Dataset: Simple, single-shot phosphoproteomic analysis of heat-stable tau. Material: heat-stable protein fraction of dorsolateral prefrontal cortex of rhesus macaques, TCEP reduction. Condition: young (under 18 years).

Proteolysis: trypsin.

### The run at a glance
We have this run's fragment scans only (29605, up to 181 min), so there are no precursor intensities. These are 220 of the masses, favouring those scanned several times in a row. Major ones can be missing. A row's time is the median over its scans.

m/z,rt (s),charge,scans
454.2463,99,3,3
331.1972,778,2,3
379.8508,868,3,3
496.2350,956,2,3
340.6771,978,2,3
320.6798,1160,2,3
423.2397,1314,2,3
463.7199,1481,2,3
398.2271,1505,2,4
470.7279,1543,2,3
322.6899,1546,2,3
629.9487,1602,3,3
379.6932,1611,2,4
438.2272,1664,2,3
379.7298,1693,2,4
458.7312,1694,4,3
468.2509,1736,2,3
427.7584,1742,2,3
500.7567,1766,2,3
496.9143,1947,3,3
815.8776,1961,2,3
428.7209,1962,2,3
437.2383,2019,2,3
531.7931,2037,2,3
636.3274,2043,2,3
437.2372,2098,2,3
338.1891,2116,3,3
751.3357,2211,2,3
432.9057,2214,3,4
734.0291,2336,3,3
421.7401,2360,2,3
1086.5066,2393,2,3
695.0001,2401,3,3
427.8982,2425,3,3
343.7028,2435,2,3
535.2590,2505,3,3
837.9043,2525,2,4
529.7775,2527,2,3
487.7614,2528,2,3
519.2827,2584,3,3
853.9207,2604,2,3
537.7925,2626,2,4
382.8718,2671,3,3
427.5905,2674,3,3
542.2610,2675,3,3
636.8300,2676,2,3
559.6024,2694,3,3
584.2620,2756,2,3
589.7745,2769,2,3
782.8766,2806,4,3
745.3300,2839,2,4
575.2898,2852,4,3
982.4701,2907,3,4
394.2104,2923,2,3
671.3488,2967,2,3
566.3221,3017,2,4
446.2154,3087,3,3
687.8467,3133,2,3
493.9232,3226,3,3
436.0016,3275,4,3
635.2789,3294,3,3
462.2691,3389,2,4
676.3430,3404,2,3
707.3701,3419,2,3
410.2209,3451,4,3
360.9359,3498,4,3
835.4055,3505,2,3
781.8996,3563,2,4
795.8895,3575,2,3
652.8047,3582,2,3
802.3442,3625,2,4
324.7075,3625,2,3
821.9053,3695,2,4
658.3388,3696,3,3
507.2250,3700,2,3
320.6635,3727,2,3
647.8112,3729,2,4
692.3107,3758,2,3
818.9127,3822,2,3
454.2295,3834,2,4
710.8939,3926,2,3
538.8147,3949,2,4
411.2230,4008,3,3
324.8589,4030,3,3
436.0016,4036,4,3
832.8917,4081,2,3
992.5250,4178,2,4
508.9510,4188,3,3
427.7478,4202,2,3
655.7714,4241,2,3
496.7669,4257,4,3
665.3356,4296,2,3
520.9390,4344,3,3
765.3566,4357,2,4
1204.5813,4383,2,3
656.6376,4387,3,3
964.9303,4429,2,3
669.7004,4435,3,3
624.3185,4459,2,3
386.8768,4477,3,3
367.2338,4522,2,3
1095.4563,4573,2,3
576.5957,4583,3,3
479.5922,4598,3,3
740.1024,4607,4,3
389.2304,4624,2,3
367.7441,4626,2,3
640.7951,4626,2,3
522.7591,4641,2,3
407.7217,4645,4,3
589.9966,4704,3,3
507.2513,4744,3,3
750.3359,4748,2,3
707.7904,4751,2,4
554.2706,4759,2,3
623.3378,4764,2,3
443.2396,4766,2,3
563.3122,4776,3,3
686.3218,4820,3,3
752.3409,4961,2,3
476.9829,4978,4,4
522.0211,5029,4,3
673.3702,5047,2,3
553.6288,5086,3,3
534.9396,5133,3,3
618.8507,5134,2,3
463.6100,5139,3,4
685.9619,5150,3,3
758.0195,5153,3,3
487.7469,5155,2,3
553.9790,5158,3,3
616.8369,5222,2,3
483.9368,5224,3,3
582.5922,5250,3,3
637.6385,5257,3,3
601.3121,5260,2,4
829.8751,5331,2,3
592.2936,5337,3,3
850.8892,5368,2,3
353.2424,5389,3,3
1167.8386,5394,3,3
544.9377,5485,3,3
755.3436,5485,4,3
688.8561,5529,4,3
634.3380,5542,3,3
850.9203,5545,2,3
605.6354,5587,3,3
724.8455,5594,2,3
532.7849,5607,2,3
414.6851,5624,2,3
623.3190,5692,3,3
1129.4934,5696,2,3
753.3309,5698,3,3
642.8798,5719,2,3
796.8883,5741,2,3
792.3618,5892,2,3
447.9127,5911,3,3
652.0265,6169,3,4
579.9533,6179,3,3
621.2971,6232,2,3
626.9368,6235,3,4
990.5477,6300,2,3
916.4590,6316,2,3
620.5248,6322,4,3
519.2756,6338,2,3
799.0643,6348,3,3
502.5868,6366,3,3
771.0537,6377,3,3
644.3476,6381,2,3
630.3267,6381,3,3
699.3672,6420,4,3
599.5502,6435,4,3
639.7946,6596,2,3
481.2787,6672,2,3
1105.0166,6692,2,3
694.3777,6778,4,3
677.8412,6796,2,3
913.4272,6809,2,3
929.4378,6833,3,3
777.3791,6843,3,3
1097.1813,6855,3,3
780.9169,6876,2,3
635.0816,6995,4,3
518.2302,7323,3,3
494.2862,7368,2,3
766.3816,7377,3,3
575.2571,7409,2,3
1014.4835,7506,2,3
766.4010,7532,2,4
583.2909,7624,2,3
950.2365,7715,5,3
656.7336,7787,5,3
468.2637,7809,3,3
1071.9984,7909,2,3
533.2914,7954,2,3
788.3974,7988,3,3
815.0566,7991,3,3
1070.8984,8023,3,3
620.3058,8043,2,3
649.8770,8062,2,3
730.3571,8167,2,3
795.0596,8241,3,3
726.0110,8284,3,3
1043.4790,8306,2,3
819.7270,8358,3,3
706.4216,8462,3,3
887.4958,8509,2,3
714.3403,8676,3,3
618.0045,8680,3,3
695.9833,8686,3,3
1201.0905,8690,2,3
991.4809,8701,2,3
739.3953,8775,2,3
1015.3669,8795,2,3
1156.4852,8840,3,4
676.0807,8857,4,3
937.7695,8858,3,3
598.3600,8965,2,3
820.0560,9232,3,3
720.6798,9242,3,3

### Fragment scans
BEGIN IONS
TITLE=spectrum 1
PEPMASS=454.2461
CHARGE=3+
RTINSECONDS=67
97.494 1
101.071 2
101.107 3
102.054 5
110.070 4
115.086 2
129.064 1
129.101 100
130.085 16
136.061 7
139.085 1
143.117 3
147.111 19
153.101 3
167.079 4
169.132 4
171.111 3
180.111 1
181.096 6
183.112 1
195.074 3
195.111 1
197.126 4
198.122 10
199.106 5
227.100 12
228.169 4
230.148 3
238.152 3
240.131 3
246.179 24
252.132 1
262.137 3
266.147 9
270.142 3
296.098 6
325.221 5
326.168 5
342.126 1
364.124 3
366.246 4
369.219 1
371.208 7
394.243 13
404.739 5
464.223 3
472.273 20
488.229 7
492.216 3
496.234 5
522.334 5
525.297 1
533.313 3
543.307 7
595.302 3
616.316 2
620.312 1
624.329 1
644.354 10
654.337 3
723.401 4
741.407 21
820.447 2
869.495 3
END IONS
Assignment: KS(ph)PVKPTAPEVK (99%)
Protein: Neurofilament medium polypeptide (NEFM, F6XT64)
Fragment ions:
  129.101 y1-H2O
  246.179 y2
  741.407 y7
  472.273 y4
  147.111 y1
  130.085 y1-NH3
  394.243 b4-H3PO4
  227.100 internal PE
  644.354 y6
  198.122 b2-H3PO4
  543.307 y5
  371.208 y7 2+
  296.098 b2
  181.096 internal PT-H2O
  496.234 internal PTAPE
  199.106 internal PT
  522.334 b5-H3PO4
  325.221 internal PVK
  102.054 E immonium
  326.168 internal PEV
  169.132 internal PV-CO
  228.169 y2-H2O
  197.126 internal PV
  723.401 y7-H2O
  492.216 b4
  464.223 a4
  869.495 y8
  171.111 internal PT-CO
  101.107 a1
  533.313 y10 2+
  595.302 internal PTAPEV
  270.142 internal PTA
  364.124 internal S(ph)PV
  252.132 internal PTA-H2O
  620.312 b5
  525.297 y5-H2O

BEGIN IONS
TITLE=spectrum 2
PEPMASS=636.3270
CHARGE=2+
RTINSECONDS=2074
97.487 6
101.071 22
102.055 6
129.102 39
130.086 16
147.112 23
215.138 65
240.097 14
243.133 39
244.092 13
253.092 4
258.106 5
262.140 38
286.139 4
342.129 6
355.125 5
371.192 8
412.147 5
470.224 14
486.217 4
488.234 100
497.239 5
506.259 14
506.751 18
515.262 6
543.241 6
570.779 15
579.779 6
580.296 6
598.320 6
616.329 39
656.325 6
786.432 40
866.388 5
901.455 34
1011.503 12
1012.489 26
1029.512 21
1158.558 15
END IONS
Assignment: IEQDGIKPEDK (99%)
Protein: Neuromodulin (EGK_11312, G7MKD0)
Fragment ions:
  488.234 y4
  215.138 a2
  786.432 y7
  243.133 b2
  616.329 y5
  129.102 y1-H2O
  262.140 y2
  901.455 y8
  1012.489 y9-NH3
  147.112 y1
  101.071 Q immonium
  1029.512 y9
  506.751 y9-NH3 2+
  130.086 y1-NH3
  1158.558 y10
  570.779 y10-H2O 2+
  240.097 internal EQ-H2O
  506.259 y9-H2O 2+
  470.224 y4-H2O
  244.092 internal QD
  1011.503 y9-H2O
  371.192 b3
  543.241 b5
  342.129 internal PED
  515.262 y9 2+
  598.320 y5-H2O
  579.779 y10 2+
  102.055 E immonium
  656.325 b6
  497.239 b9-NH3 2+
  258.106 internal EQ
  486.217 b4
  286.139 internal DGI

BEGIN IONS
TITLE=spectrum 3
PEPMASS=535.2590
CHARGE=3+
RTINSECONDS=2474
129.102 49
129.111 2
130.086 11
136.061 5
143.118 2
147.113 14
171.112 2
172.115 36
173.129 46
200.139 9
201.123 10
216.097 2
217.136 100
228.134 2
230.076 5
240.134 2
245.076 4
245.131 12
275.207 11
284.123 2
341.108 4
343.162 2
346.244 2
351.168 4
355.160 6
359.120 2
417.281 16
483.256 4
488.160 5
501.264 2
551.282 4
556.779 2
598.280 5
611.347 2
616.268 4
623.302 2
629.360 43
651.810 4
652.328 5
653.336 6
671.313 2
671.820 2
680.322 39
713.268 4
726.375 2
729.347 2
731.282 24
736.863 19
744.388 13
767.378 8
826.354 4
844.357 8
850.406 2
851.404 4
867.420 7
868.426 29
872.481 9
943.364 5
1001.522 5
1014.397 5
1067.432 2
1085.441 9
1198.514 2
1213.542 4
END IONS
Assignment: MLGGDEEKDPDAAKK (99%)
Protein: Complexin-1 (CPLX1, H9FP10)
Fragment ions:
  217.136 a2
  129.102 y1-H2O
  629.360 y6
  680.322 y13 2+
  736.863 y14 2+
  417.281 y4
  147.113 y1
  744.388 y7
  245.131 b2
  275.207 y2
  130.086 y1-NH3
  200.139 internal AK
  872.481 y8
  355.160 internal PDAA
  1001.522 y9
  230.076 internal GGD
  651.810 y12 2+
  245.076 internal DE
  483.256 internal PDAAK
  671.820 y13-H2O 2+ 13C
  359.120 internal GGDE
  501.264 y9 2+
  671.313 y13-H2O 2+
  228.134 internal LGG
  623.302 y11 2+
  171.112 internal LG
  284.123 internal PDA
  343.162 internal LGGD
  143.118 internal LG-CO
  726.375 y7-H2O
  346.244 y3
  556.779 y10-H2O 2+
  611.347 y6-H2O

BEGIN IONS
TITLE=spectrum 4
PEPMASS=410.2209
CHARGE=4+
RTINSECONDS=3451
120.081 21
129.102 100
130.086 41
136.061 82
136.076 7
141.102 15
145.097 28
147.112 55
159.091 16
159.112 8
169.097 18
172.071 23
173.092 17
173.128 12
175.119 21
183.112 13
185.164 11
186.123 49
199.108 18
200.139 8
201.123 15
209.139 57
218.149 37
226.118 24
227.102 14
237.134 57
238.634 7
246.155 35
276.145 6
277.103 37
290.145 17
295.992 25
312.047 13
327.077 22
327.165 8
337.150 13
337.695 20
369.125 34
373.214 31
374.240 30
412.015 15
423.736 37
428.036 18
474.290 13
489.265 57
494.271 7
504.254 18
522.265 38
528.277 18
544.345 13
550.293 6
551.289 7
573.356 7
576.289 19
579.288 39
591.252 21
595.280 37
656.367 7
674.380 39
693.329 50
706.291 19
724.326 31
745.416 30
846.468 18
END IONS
Assignment: HVGDLGNVTAGKDGVAK (99%)
Protein: Superoxide dismutase [Cu-Zn] (SOD1, Q8HXQ0)
Fragment ions:
  129.102 y1-H2O
  489.265 y5
  209.139 a2
  237.134 b2
  147.112 y1
  693.329 b7
  186.123 internal GK
  130.086 y1-NH3
  674.380 y7
  579.288 b6
  522.265 b5
  423.736 y9 2+
  218.149 y2
  373.214 y8 2+
  745.416 y8
  374.240 y4
  145.097 internal TA-CO
  172.071 internal GN
  337.695 y7 2+
  846.468 y9
  504.254 b5-H2O
  290.145 b6 2+
  173.092 internal TA
  201.123 y2-NH3
  159.112 y3 2+
  200.139 y2-H2O
  656.367 y7-H2O
  494.271 a5
  551.289 a6
  550.293 y12-NH3 2+
  276.145 b3-H2O

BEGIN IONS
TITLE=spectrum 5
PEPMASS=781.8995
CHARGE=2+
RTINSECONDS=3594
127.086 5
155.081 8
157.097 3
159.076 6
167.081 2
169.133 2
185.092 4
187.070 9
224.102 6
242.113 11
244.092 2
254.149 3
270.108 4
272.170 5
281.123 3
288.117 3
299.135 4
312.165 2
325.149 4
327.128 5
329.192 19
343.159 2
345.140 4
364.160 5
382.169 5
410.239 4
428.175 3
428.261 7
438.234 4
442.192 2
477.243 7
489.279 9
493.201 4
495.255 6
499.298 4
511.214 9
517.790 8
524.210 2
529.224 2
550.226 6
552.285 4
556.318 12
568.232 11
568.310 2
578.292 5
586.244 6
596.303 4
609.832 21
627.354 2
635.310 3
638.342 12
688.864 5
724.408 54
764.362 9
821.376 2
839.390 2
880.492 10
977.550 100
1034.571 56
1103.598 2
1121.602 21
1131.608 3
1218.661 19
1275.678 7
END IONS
Assignment: GETGPSGPVGPAGAVGPR (99%)
Protein: Collagen alpha-2(I) chain (COL1A2, H9Z2D1)
Fragment ions:
  977.550 y11
  1034.571 y12
  724.408 y8
  1121.602 y13
  609.832 y14 2+
  329.192 y3
  1218.661 y14
  556.318 y6
  638.342 y15 2+
  568.232 b7-H2O
  242.113 internal GPS
  880.492 y10
  187.070 b2
  764.362 b9-H2O
  489.279 y11 2+
  511.214 b6-H2O
  155.081 internal GP
  517.790 y12 2+
  1275.678 y15
  428.261 y4
  586.244 b7
  495.255 internal PSGPVG
  159.076 a2
  224.102 internal GPS-H2O
  327.128 b4-H2O
  688.864 y16 2+
  127.086 internal GP-CO
  272.170 y2
  345.140 b4
  499.298 y5
  185.092 internal PS
  438.234 internal PSGPV
  299.135 internal GPSG
  270.108 b3-H2O
  288.117 b3
  254.149 internal GPV
  157.097 internal VG
  839.390 b10
  343.159 internal TGPS
  312.165 y3-NH3
  627.354 y7
  821.376 b10-H2O
  167.081 internal PS-H2O
  529.224 b6
  442.192 b5
  1103.598 y13-H2O

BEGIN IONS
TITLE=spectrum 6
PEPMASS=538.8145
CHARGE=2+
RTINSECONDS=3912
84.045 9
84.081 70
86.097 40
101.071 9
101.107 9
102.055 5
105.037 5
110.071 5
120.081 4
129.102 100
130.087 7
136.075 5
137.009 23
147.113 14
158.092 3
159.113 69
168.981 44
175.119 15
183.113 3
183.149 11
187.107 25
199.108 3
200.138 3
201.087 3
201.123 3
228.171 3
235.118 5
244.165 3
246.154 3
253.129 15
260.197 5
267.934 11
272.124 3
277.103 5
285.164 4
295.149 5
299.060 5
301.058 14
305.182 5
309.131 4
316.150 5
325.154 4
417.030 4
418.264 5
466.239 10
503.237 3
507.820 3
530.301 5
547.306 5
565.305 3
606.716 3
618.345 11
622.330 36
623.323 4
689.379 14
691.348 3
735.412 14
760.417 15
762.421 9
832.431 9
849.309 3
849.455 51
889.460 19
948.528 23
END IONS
Assignment: KVNLGVGAYR (99%)
Protein: Aspartate aminotransferase, cytoplasmic (EGK_19964, G7N0W0)
Fragment ions:
  84.081 K-NH3 immonium
  849.455 y8
  86.097 L/I immonium
  622.330 y6
  948.528 y9
  175.119 y1
  735.412 y7
  466.239 y4
  101.107 a1
  832.431 y8-NH3
  530.301 precursor-NH3 2+
  136.075 Y immonium
  158.092 y1-NH3
  565.305 y5
  228.171 b2

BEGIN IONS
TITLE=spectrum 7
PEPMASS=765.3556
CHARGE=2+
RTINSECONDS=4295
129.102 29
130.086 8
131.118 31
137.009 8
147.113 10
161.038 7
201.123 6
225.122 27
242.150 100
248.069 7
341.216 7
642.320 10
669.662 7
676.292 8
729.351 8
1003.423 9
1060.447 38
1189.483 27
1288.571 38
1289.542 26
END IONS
Assignment: LQVEGGGC(cam)SGFQYK (99%)
Protein: Iron-sulfur cluster assembly 2 homolog, mitochondrial (ISCA2, H9EW17)
Fragment ions:
  242.150 b2
  1288.571 y12
  1060.447 y10
  129.102 y1-H2O
  1189.483 y11
  225.122 b2-NH3
  642.320 y5
  147.113 y1
  1003.423 y9
  130.086 y1-NH3
  729.351 y6
  341.216 b3
  248.069 internal C(cam)S

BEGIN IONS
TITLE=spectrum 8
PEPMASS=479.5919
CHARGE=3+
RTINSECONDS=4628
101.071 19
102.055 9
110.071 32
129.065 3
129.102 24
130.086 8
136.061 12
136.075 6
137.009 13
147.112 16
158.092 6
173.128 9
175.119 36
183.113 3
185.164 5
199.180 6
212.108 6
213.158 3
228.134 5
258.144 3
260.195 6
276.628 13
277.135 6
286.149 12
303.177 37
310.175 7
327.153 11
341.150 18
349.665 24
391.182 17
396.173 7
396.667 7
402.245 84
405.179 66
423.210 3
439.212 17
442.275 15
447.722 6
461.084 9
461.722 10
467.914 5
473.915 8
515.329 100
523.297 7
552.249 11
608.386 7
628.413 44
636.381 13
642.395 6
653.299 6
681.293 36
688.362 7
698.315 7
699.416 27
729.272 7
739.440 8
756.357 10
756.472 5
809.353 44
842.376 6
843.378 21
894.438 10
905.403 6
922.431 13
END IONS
Assignment: HREEEQLLVQR (99%)
Protein: Bassoon presynaptic cytomatrix protein (BSN, F7G7A7)
Fragment ions:
  515.329 y4
  402.245 y3
  405.179 b6 2+
  628.413 y5
  809.353 b6
  303.177 y2
  681.293 b5
  175.119 y1
  110.071 H immonium
  101.071 Q immonium
  341.150 b5 2+
  276.628 b4 2+
  922.431 b7
  286.149 y2-NH3
  552.249 b4
  894.438 a7
  461.722 b7 2+
  102.055 E immonium
  739.440 y6-NH3
  473.915 precursor-NH3 3+
  396.173 b6-H2O 2+
  396.667 b6-NH3 2+
  653.299 a5
  905.403 b7-NH3
  158.092 y1-NH3
  212.108 b3 2+
  228.134 internal VQ
  756.472 y6
  185.164 internal LV-CO
  423.210 b3
  213.158 internal LV

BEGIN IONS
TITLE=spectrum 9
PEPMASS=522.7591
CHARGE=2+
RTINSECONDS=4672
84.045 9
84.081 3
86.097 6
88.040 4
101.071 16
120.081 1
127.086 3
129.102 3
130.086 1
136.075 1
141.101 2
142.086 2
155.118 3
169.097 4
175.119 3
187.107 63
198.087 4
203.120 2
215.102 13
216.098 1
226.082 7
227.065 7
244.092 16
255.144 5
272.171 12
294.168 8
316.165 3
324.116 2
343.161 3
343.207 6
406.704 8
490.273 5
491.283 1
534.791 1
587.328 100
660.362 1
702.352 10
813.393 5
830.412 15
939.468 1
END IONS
Assignment: DVQDPFAPR (99%)
Protein: a variant or close relative of Transcription elongation factor A protein-like 3 (TCEAL3, H9FQJ4)
Fragment ions:
  587.328 y5
  187.107 a2
  244.092 internal QD
  101.071 Q immonium
  830.412 y7
  215.102 b2
  272.171 y2
  702.352 y6
  84.045 Q-NH3 immonium
  294.168 y5 2+
  406.704 y7-H2O 2+
  343.207 y3
  813.393 y7-NH3
  490.273 y4
  255.144 y2-NH3
  88.040 a1
  169.097 internal AP
  343.161 b3
  316.165 internal PFA
  175.119 y1
  141.101 internal AP-CO
  120.081 F immonium
  216.098 internal QD-CO

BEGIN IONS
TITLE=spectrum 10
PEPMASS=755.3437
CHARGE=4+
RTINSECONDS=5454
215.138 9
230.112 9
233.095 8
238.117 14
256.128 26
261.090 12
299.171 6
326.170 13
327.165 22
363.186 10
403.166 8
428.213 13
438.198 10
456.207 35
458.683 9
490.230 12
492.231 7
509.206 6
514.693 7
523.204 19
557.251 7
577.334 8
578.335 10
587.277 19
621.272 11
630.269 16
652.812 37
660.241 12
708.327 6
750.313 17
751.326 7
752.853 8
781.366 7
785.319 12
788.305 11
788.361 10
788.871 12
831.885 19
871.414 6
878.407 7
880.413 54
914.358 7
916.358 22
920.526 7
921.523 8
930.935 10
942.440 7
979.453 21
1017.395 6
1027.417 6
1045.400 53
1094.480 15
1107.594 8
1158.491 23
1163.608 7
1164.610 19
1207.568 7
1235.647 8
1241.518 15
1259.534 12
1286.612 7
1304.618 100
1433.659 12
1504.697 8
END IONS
Assignment: MEFHDQQELTPSAAEPLDTKEEESEK (99%)
Protein: Microtubule-associated protein (EGK_04746, G7N8T0)
Fragment ions:
  1304.618 y11
  880.413 y16 2+
  1045.400 b8
  652.812 y11 2+
  456.207 internal PSAAE
  256.128 internal PSA
  1158.491 b9
  916.358 b7
  327.165 internal PSAA
  979.453 y8
  523.204 b8 2+
  587.277 y16 3+
  831.885 y15 2+
  750.313 y6
  630.269 b10 2+
  1094.480 y9
  1241.518 b10-H2O
  238.117 internal PSA-H2O
  326.170 internal PLD
  1433.659 y12
  660.241 b5
  1259.534 b10
  490.230 y8 2+
  261.090 b2
  788.305 b6
  621.272 y5
  363.186 y3
  930.935 y17 2+
  458.683 b7 2+
  215.138 internal LT
  230.112 internal SAA
  1504.697 y13
  233.095 a2
  752.853 y13 2+
  1286.612 y11-H2O
  492.231 y4
  514.693 b8-NH3 2+
  878.407 y7
  1207.568 y10
  708.327 y12-H2O 2+
  871.414 y16-H2O 2+
  509.206 internal HDQQ

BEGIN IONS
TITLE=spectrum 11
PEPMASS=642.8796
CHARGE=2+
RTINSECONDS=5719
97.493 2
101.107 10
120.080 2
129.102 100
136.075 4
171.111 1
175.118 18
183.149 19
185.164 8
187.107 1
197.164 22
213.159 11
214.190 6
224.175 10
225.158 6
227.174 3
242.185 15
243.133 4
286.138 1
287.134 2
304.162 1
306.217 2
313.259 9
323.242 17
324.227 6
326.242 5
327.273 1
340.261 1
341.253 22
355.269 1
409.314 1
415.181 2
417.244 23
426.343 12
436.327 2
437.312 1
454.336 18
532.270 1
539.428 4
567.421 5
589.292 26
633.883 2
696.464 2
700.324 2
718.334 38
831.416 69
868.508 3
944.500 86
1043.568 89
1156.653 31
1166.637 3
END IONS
Assignment: KLVIIEGDLER (99%)
Protein: Tropomyosin 3 (TPM3, A0A5K1VBZ1)
Fragment ions:
  1043.568 y9
  944.500 y8
  831.416 y7
  718.334 y6
  1156.653 y10
  589.292 y5
  417.244 y3
  341.253 b3
  454.336 b4
  175.118 y1
  323.242 b3-H2O
  242.185 b2
  426.343 a4
  213.159 internal LV
  224.175 b2-H2O
  101.107 a1
  313.259 a3
  185.164 internal LV-CO
  324.227 b3-NH3
  214.190 a2
  225.158 b2-NH3
  326.242 internal LVI
  567.421 b5
  539.428 a5
  243.133 internal IE
  227.174 internal II
  868.508 b8
  700.324 y6-H2O
  436.327 b4-H2O
  415.181 internal IEGD
  287.134 y2-NH3
  696.464 b6
  532.270 y4
  437.312 b4-NH3
  286.138 internal GDL
  304.162 y2

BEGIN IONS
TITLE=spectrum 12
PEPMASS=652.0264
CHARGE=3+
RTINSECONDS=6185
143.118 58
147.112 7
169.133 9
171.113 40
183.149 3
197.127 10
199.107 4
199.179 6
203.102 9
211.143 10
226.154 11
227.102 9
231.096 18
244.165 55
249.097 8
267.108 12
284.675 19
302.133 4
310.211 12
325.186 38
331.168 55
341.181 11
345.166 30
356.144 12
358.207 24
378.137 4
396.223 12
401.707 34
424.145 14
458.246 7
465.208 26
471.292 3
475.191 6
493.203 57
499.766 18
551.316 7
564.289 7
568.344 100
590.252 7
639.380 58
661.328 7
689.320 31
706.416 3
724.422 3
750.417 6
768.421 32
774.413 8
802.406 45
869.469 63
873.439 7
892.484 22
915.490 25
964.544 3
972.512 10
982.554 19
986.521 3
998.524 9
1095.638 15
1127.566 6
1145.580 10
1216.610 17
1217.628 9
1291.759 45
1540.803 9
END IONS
Assignment: VAPEEHPVLLTEAPLNPK (99%)
Protein: Actin, cytoplasmic 2 (Actg1, P63259, Rattus norvegicus) (or a close relative)
Fragment ions:
  568.344 y5
  869.469 y8
  639.380 y6
  143.118 a2
  493.203 internal PEEH
  244.165 y2
  1291.759 y12
  171.113 b2
  325.186 internal PLN
  768.421 y7
  689.320 internal PEEHPV
  358.207 y3
  892.484 y16 2+
  982.554 y9
  284.675 y5 2+
  231.096 internal TE
  1095.638 y10
  396.223 internal APLN
  267.108 internal EH
  356.144 internal PEE
  310.211 internal PVL
  341.181 y3-NH3
  226.154 y2-H2O
  972.512 b9
  197.127 internal PV
  211.143 internal PL
  227.102 internal PE
  169.133 internal PV-CO
  203.102 internal TE-CO
  249.097 internal EH-H2O
  147.112 y1
  590.252 internal PEEHP
  551.316 y5-NH3
  750.417 y7-H2O
  302.133 internal TEA
  199.107 internal PE-CO
  964.544 y9-H2O
  471.292 y4
  183.149 internal PL-CO

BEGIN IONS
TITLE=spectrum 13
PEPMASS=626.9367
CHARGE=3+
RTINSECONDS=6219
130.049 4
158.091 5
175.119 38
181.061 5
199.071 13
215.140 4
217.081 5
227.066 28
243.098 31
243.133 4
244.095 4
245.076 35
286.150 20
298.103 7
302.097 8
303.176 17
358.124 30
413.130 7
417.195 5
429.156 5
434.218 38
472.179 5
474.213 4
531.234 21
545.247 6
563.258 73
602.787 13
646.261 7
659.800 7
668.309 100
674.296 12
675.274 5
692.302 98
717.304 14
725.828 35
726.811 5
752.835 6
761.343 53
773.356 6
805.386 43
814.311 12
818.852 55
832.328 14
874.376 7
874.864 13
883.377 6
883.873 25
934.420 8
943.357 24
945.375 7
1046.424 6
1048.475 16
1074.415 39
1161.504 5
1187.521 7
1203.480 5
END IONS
Assignment: (ac)-AEDADMRNELEEMQR (99%)
Protein: Synaptosomal-associated protein 25 (SNAP25, P60877)
Fragment ions:
  668.309 y10 2+
  692.302 y5
  563.258 y4
  818.852 y13 2+
  761.343 y12 2+
  805.386 y6
  1074.415 b9
  175.119 y1
  434.218 y3
  725.828 y11 2+
  245.076 internal ED
  243.098 b2
  358.124 b3
  227.066 internal ED-H2O
  531.234 internal MRNE
  286.150 y2-NH3
  303.176 y2
  1048.475 y8
  717.304 y11-NH3 2+
  874.864 y14-NH3 2+
  602.787 y9 2+
  814.311 b7-NH3
  674.296 y5-H2O
  302.097 internal DAD
  934.420 y7
  659.800 y10-NH3 2+
  945.375 b8
  874.376 y14-H2O 2+
  1046.424 a9
  883.377 y14 2+
  545.247 y4-H2O
  752.835 y12-NH3 2+
  429.156 b4
  675.274 y5-NH3
  158.091 y1-NH3
  217.081 internal ED-CO
  417.195 y3-NH3
  243.133 internal EL
  474.213 internal ADMR
  215.140 internal EL-CO

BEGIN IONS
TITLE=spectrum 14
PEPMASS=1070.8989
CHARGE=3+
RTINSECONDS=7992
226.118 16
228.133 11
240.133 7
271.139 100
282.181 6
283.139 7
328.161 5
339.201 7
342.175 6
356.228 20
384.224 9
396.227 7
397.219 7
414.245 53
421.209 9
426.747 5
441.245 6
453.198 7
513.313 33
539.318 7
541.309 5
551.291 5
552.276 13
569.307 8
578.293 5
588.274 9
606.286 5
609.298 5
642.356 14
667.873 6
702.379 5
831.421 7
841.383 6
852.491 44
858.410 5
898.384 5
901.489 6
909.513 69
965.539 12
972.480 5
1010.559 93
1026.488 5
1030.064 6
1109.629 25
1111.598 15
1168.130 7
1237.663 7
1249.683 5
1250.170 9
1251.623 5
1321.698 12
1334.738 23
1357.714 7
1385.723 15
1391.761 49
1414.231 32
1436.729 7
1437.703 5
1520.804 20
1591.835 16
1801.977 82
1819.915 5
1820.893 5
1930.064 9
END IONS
Assignment: GVNIGGAGSYIYEKPLAEGPQVTGPIEVPAAR (99%)
Protein: Cysteine-rich protein 2 (CRIP2, H9FQ52)
Fragment ions:
  271.139 b3
  1010.559 y10
  1801.977 y18
  909.513 y9
  414.245 y4
  1391.761 y14
  852.491 y8
  513.313 y5
  1414.231 y28 2+
  1109.629 y11
  1334.738 y13
  1520.804 y15
  356.228 a4
  1591.835 y16
  226.118 internal PQ
  1111.598 y21 2+
  1385.723 y27 2+
  642.356 y6
  552.276 b7-NH3
  965.539 y19 2+
  1321.698 y25 2+
  228.133 internal NI
  384.224 b4
  1930.064 y19
  421.209 internal YEK
  569.307 b7
  240.133 internal PAA
  339.201 internal VPAA
  283.139 internal GPQ
  1168.130 y22 2+
  397.219 y4-NH3
  667.873 y13 2+
  901.489 y18 2+
  1030.064 y20 2+
  342.175 internal NIGG
  282.181 internal PLA
  441.245 b5
  972.480 b11-NH3
  426.747 y8 2+
  609.298 b8-NH3
  551.291 b7-H2O
  541.309 a7
  858.410 b10-H2O
  1819.915 b18

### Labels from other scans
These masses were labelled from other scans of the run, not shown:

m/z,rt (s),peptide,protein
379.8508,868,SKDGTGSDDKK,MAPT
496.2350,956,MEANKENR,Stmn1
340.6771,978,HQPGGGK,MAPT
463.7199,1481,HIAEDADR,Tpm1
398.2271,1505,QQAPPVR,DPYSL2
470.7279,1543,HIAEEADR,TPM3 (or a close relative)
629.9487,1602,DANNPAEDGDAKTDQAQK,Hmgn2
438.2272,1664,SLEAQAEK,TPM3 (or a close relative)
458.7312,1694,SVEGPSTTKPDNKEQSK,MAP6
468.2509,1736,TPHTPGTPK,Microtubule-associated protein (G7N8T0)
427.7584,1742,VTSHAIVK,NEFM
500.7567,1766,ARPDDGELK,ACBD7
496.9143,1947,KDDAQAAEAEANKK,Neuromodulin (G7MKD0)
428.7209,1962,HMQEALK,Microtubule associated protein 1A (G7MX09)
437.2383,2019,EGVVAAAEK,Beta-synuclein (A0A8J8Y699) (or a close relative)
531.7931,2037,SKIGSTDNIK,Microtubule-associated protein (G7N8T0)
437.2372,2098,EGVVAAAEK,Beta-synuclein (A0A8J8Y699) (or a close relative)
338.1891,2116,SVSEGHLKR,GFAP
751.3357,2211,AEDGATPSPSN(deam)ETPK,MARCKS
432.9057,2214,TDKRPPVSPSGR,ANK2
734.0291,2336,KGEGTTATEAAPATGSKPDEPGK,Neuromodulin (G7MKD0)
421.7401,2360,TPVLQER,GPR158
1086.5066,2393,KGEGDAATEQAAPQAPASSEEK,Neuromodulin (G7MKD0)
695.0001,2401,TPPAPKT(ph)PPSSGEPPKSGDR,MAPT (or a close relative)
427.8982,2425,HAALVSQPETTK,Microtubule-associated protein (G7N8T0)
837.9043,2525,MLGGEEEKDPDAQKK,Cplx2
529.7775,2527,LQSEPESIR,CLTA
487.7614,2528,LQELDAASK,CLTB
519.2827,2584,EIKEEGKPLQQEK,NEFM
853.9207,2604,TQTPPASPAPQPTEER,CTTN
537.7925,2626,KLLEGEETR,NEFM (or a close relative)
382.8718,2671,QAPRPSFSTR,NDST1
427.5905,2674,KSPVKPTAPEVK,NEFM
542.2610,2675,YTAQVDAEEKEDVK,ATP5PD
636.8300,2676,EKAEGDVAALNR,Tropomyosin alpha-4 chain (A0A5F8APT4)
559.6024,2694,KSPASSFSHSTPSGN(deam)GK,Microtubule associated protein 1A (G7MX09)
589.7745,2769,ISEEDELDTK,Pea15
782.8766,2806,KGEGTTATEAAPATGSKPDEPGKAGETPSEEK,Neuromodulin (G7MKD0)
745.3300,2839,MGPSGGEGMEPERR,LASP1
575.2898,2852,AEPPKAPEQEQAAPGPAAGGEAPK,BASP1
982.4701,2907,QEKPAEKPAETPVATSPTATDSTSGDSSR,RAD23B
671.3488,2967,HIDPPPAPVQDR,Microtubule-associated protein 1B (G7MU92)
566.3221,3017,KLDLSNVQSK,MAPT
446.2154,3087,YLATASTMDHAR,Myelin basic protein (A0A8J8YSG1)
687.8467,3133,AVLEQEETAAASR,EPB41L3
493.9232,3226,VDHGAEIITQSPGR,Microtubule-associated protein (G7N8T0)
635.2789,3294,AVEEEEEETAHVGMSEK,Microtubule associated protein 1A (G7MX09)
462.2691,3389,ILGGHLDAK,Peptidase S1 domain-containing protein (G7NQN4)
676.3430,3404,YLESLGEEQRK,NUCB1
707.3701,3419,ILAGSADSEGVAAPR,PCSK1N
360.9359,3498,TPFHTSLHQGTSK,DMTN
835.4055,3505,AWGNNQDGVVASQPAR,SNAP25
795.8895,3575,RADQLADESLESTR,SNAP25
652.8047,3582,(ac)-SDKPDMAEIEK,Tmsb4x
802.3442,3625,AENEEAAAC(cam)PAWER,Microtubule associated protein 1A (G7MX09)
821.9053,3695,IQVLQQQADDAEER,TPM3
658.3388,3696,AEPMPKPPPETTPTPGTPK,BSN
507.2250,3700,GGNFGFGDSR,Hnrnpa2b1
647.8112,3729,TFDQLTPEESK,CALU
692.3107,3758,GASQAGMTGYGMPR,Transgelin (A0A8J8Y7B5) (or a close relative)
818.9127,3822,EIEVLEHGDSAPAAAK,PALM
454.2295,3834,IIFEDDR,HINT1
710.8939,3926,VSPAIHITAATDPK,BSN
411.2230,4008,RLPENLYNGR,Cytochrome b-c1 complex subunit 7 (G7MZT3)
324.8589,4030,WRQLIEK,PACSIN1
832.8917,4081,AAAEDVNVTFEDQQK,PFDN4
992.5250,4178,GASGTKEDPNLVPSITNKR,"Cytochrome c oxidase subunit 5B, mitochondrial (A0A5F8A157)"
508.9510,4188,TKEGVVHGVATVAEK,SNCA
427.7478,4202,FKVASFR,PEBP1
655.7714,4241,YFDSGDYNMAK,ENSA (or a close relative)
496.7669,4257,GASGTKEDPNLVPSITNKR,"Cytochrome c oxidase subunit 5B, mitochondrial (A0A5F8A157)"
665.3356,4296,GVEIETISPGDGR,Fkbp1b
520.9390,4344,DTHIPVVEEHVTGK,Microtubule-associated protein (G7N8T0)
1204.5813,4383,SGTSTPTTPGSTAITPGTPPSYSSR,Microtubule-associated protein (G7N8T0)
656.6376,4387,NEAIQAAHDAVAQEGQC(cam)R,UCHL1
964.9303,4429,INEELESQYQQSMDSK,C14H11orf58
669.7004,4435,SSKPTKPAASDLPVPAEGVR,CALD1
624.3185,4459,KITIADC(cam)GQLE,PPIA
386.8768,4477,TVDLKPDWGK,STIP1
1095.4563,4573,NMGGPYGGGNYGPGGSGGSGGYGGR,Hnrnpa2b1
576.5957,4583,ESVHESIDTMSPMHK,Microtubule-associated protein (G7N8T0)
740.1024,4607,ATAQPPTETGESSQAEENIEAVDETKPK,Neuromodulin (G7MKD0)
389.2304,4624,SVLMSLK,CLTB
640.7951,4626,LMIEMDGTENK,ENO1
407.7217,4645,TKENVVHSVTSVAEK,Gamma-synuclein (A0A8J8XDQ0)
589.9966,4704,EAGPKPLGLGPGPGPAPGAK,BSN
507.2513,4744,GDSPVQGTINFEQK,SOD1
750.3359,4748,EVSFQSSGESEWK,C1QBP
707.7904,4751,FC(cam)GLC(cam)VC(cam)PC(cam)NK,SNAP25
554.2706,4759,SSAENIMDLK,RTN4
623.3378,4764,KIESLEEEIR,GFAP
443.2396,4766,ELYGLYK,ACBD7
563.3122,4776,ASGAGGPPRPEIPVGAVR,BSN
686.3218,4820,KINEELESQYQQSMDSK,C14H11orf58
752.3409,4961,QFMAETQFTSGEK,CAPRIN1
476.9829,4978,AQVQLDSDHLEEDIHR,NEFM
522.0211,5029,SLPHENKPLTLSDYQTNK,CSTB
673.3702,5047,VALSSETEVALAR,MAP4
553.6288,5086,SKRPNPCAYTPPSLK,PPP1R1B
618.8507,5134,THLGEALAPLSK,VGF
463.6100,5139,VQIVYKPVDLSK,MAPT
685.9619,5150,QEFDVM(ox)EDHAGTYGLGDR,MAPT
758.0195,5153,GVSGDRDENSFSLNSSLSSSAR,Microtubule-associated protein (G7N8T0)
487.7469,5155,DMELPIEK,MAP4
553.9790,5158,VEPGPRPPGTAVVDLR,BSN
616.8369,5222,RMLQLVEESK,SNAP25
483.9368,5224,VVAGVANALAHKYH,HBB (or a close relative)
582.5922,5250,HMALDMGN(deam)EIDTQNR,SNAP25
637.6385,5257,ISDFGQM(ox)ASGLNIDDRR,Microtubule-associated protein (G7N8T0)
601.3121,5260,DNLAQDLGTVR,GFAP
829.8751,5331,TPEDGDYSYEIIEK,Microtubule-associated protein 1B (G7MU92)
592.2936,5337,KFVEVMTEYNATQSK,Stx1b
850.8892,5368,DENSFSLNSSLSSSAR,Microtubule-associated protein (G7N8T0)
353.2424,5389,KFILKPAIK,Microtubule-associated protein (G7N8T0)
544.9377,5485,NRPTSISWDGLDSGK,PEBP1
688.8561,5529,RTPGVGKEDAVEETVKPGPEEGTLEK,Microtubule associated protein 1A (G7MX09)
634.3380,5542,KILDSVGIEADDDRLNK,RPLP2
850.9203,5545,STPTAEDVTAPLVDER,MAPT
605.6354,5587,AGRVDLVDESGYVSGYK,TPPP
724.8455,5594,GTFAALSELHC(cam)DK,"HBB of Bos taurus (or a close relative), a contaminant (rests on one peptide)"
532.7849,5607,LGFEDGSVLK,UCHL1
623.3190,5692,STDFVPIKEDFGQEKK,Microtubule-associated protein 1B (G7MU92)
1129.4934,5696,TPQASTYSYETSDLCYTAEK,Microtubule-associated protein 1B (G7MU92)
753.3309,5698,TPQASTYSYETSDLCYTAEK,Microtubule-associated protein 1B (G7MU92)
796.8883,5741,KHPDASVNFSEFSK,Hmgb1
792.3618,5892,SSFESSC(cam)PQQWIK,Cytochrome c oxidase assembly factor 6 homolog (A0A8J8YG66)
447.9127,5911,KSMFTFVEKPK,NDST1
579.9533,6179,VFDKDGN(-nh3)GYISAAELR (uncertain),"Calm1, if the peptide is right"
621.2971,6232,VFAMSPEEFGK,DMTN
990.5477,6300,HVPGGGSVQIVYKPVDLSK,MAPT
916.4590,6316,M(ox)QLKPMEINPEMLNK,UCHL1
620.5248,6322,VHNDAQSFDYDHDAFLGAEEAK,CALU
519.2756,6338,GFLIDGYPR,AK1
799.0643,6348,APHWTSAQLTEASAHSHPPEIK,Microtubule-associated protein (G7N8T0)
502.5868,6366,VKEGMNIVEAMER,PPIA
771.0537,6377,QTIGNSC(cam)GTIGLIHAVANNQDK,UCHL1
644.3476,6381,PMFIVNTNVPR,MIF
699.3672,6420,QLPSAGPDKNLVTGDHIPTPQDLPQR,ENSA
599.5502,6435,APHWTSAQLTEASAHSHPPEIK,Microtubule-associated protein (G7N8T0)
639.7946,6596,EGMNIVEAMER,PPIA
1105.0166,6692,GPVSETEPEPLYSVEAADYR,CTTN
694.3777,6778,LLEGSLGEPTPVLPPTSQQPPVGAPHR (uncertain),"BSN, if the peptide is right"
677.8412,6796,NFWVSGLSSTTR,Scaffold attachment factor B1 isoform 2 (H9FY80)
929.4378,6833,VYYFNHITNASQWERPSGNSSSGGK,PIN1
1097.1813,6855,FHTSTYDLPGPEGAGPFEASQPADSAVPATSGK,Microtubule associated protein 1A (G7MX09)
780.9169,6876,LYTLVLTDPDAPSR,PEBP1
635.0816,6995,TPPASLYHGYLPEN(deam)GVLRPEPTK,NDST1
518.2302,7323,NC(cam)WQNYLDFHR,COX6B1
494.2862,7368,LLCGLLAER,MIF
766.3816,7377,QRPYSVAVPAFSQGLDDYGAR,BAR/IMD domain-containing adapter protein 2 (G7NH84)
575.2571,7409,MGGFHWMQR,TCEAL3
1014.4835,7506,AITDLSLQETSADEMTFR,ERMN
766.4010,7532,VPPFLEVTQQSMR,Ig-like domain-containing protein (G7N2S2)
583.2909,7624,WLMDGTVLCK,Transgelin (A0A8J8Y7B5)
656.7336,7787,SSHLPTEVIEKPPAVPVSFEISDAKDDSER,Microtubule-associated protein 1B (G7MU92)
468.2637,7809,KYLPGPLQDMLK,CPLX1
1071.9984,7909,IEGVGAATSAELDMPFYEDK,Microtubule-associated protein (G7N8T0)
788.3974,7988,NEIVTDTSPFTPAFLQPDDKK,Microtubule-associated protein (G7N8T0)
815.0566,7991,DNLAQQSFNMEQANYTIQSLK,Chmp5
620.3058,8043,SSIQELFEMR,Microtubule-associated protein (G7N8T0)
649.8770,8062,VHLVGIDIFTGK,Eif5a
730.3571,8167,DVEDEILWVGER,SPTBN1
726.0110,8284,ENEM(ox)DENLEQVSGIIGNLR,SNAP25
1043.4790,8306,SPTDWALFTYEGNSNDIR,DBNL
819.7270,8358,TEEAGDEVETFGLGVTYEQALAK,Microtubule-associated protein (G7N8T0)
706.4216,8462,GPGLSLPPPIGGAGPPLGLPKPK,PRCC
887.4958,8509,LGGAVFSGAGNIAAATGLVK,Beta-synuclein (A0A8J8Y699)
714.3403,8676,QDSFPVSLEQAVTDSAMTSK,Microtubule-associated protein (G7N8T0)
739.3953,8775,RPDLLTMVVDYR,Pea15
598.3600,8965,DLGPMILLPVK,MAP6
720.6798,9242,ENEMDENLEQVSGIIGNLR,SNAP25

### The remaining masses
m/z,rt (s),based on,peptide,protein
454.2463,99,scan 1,KS(ph)PVKPTAPEVK,NEFM
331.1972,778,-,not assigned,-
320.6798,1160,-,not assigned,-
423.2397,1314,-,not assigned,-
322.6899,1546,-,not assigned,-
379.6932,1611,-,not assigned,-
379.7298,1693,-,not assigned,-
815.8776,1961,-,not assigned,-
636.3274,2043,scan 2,IEQDGIKPEDK,Neuromodulin (G7MKD0)
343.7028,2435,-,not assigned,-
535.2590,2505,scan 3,MLGGDEEKDPDAAKK,CPLX1
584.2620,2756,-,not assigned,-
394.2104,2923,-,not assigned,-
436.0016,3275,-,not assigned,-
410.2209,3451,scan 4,HVGDLGNVTAGKDGVAK,SOD1
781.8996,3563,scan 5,GETGPSGPVGPAGAVGPR,COL1A2
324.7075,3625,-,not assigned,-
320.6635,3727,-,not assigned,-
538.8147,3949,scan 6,KVNLGVGAYR,"Aspartate aminotransferase, cytoplasmic (G7N0W0)"
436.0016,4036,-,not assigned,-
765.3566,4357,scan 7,LQVEGGGC(cam)SGFQYK,ISCA2
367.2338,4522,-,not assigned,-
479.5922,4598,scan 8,HREEEQLLVQR,BSN
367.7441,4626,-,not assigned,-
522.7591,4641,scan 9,DVQDPFAPR,a variant or close relative of TCEAL3
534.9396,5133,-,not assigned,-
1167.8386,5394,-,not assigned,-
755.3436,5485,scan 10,MEFHDQQELTPSAAEPLDTKEEESEK,Microtubule-associated protein (G7N8T0)
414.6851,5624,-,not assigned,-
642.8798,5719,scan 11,KLVIIEGDLER,TPM3
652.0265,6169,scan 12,VAPEEHPVLLTEAPLNPK,Actg1 (or a close relative)
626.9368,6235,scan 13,(ac)-AEDADMRNELEEMQR,SNAP25
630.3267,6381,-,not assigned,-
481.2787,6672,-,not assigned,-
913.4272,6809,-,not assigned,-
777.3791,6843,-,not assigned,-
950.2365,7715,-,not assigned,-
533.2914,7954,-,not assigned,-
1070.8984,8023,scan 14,GVNIGGAGSYIYEKPLAEGPQVTGPIEVPAAR,CRIP2
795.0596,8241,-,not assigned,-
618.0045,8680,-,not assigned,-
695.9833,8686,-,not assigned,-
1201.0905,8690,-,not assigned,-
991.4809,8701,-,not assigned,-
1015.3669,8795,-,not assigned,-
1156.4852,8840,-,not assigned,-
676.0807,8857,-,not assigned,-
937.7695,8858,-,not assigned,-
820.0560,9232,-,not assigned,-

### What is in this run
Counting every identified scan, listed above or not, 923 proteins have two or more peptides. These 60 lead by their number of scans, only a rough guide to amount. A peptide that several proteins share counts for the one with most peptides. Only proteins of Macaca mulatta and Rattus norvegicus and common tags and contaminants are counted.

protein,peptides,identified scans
"Microtubule-associated protein (EGK_04746, G7N8T0)",164,1123
"Microtubule associated protein 1A (EGK_17426, G7MX09)",117,442
"Microtubule-associated protein tau (MAPT, P57786)",44,397
"Microtubule-associated protein 1B (EGK_16567, G7MU92)",109,390
"Bassoon presynaptic cytomatrix protein (BSN, F7G7A7)",137,336
"Synaptosomal-associated protein 25 (SNAP25, P60877)",34,307
"Calmodulin-1 (Calm1, P0DP29, Rattus norvegicus)",23,282
"Neurofilament medium polypeptide (NEFM, F6XT64)",71,233
"AHNAK nucleoprotein (AHNAK, F6S2X3)",143,223
"Beta-synuclein (EGK_17180, A0A8J8Y699)",18,205
"Ankyrin 2 (ANK2, F7H4E8)",101,195
"Complexin-1 (CPLX1, H9FP10)",10,185
"Neuromodulin (EGK_11312, G7MKD0)",27,176
"Stathmin (Stmn1, P13668, Rattus norvegicus)",21,147
"ATPase inhibitor, mitochondrial (ATP5IF1, F6ZXX7)",3,133
"Spectrin alpha chain, non-erythrocytic 1 (SPTAN1, H9EN73)",82,132
"Stress-induced-phosphoprotein 1 (STIP1, H9Z4N7)",46,130
"Microtubule associated protein 6 (MAP6, A0A5F8AFI8)",57,128
"Superoxide dismutase [Cu-Zn] (SOD1, Q8HXQ0)",11,125
"Protein kinase C and casein kinase substrate in neurons protein 1 (PACSIN1, G7MRS0)",36,123
"N-deacetylase and N-sulfotransferase 1 (NDST1, F6PL92)",34,118
"A kinase-anchoring proteins AKAP-5 and AKAP-12 calmodulin (CaM)-binding domain-containing protein (EGK_15252, G7MQ44)",61,117
"Ubiquitin carboxyl-terminal hydrolase (UCHL1, A0A1D5RBB0)",13,113
"Alpha-synuclein (SNCA, P61143)",10,112
"Glial fibrillary acidic protein (GFAP, I2CYJ9)",36,109
"Src substrate cortactin (CTTN, A0A1D5RDP4)",37,108
"Hemoglobin subunit beta (HBB, P02026)",15,105
"Peptidyl-prolyl cis-trans isomerase A (PPIA, P62940)",14,105
"Gamma-synuclein (EGK_19662, A0A8J8XDQ0)",13,101
"Triosephosphate isomerase (TPI1, P15426)",18,98
"Tropomyosin 2 (TPM2, F7GSX6)",38,94
"Microtubule-associated protein (MAP4, F7BEU8)",51,92
"Tropomyosin 3 (TPM3, A0A5K1VBZ1)",27,92
"Early endosome antigen 1 (EEA1, A0A5F7ZEM7)",56,90
"Reticulon (RTN4, F6UZQ6)",30,86
"Cofilin 1 (CFL1, A0A1D5RAM4)",19,86
"Brain abundant membrane attached signal protein 1 (BASP1, H9ERL9)",20,81
"Spectrin beta chain (SPTBN1, I0FIZ4)",39,77
"Dematin (DMTN, I0FPW9)",24,77
"Myelin basic protein (EGK_09789, A0A8J8YSG1)",15,76
"Creatine kinase B-type (CKB, A0A1D5RHN0)",12,75
"Far upstream element-binding protein 2 (KHSRP, F7G3Z1)",28,70
"Cytochrome c oxidase subunit 5B, mitochondrial (LOC707227, A0A5F8A157)",12,70
"Vimentin (VIM, G7N1N6)",37,68
"Clathrin light chain (CLTB, H9FPR6)",17,67
"10 kDa heat shock protein, mitochondrial (EGK_03243, A0A8J8Y758)",15,67
"Drebrin (DBN1, F6WFH5)",29,66
"Transgelin (EGK_11281, A0A8J8Y7B5)",19,66
"Acyl-CoA-binding protein (DBI, A0A1D5QGH2)",13,66
"Paralemmin-1 (PALM, A0A1D5QN16)",23,65
"Erythrocyte membrane protein band 4.1 like 3 (EPB41L3, A0A5F7ZP96)",29,64
"Phosphatidylethanolamine-binding protein 1 (PEBP1, A0A1D5QFC1)",19,62
"Tubulin beta-2A chain (Tubb2a, P85108, Rattus norvegicus)",19,61
"Tubulin polymerization-promoting protein (TPPP, F6YD17)",18,60
"BTB/POZ domain-containing protein 8 (C1H1orf146, A0A5F8A6B3)",39,59
"High mobility group protein B1 (Hmgb1, P63159, Rattus norvegicus)",15,59
"Synapsin-1 (SYN1, H9EU66)",18,57
"Alpha-endosulfine (ENSA, A0A1D5QWW1)",15,56
"Cytochrome c oxidase subunit 5A, mitochondrial (COX5A, Q53CF8)",14,56
"Peptidyl-prolyl cis-trans isomerase (PIN1, I2CYP4)",13,56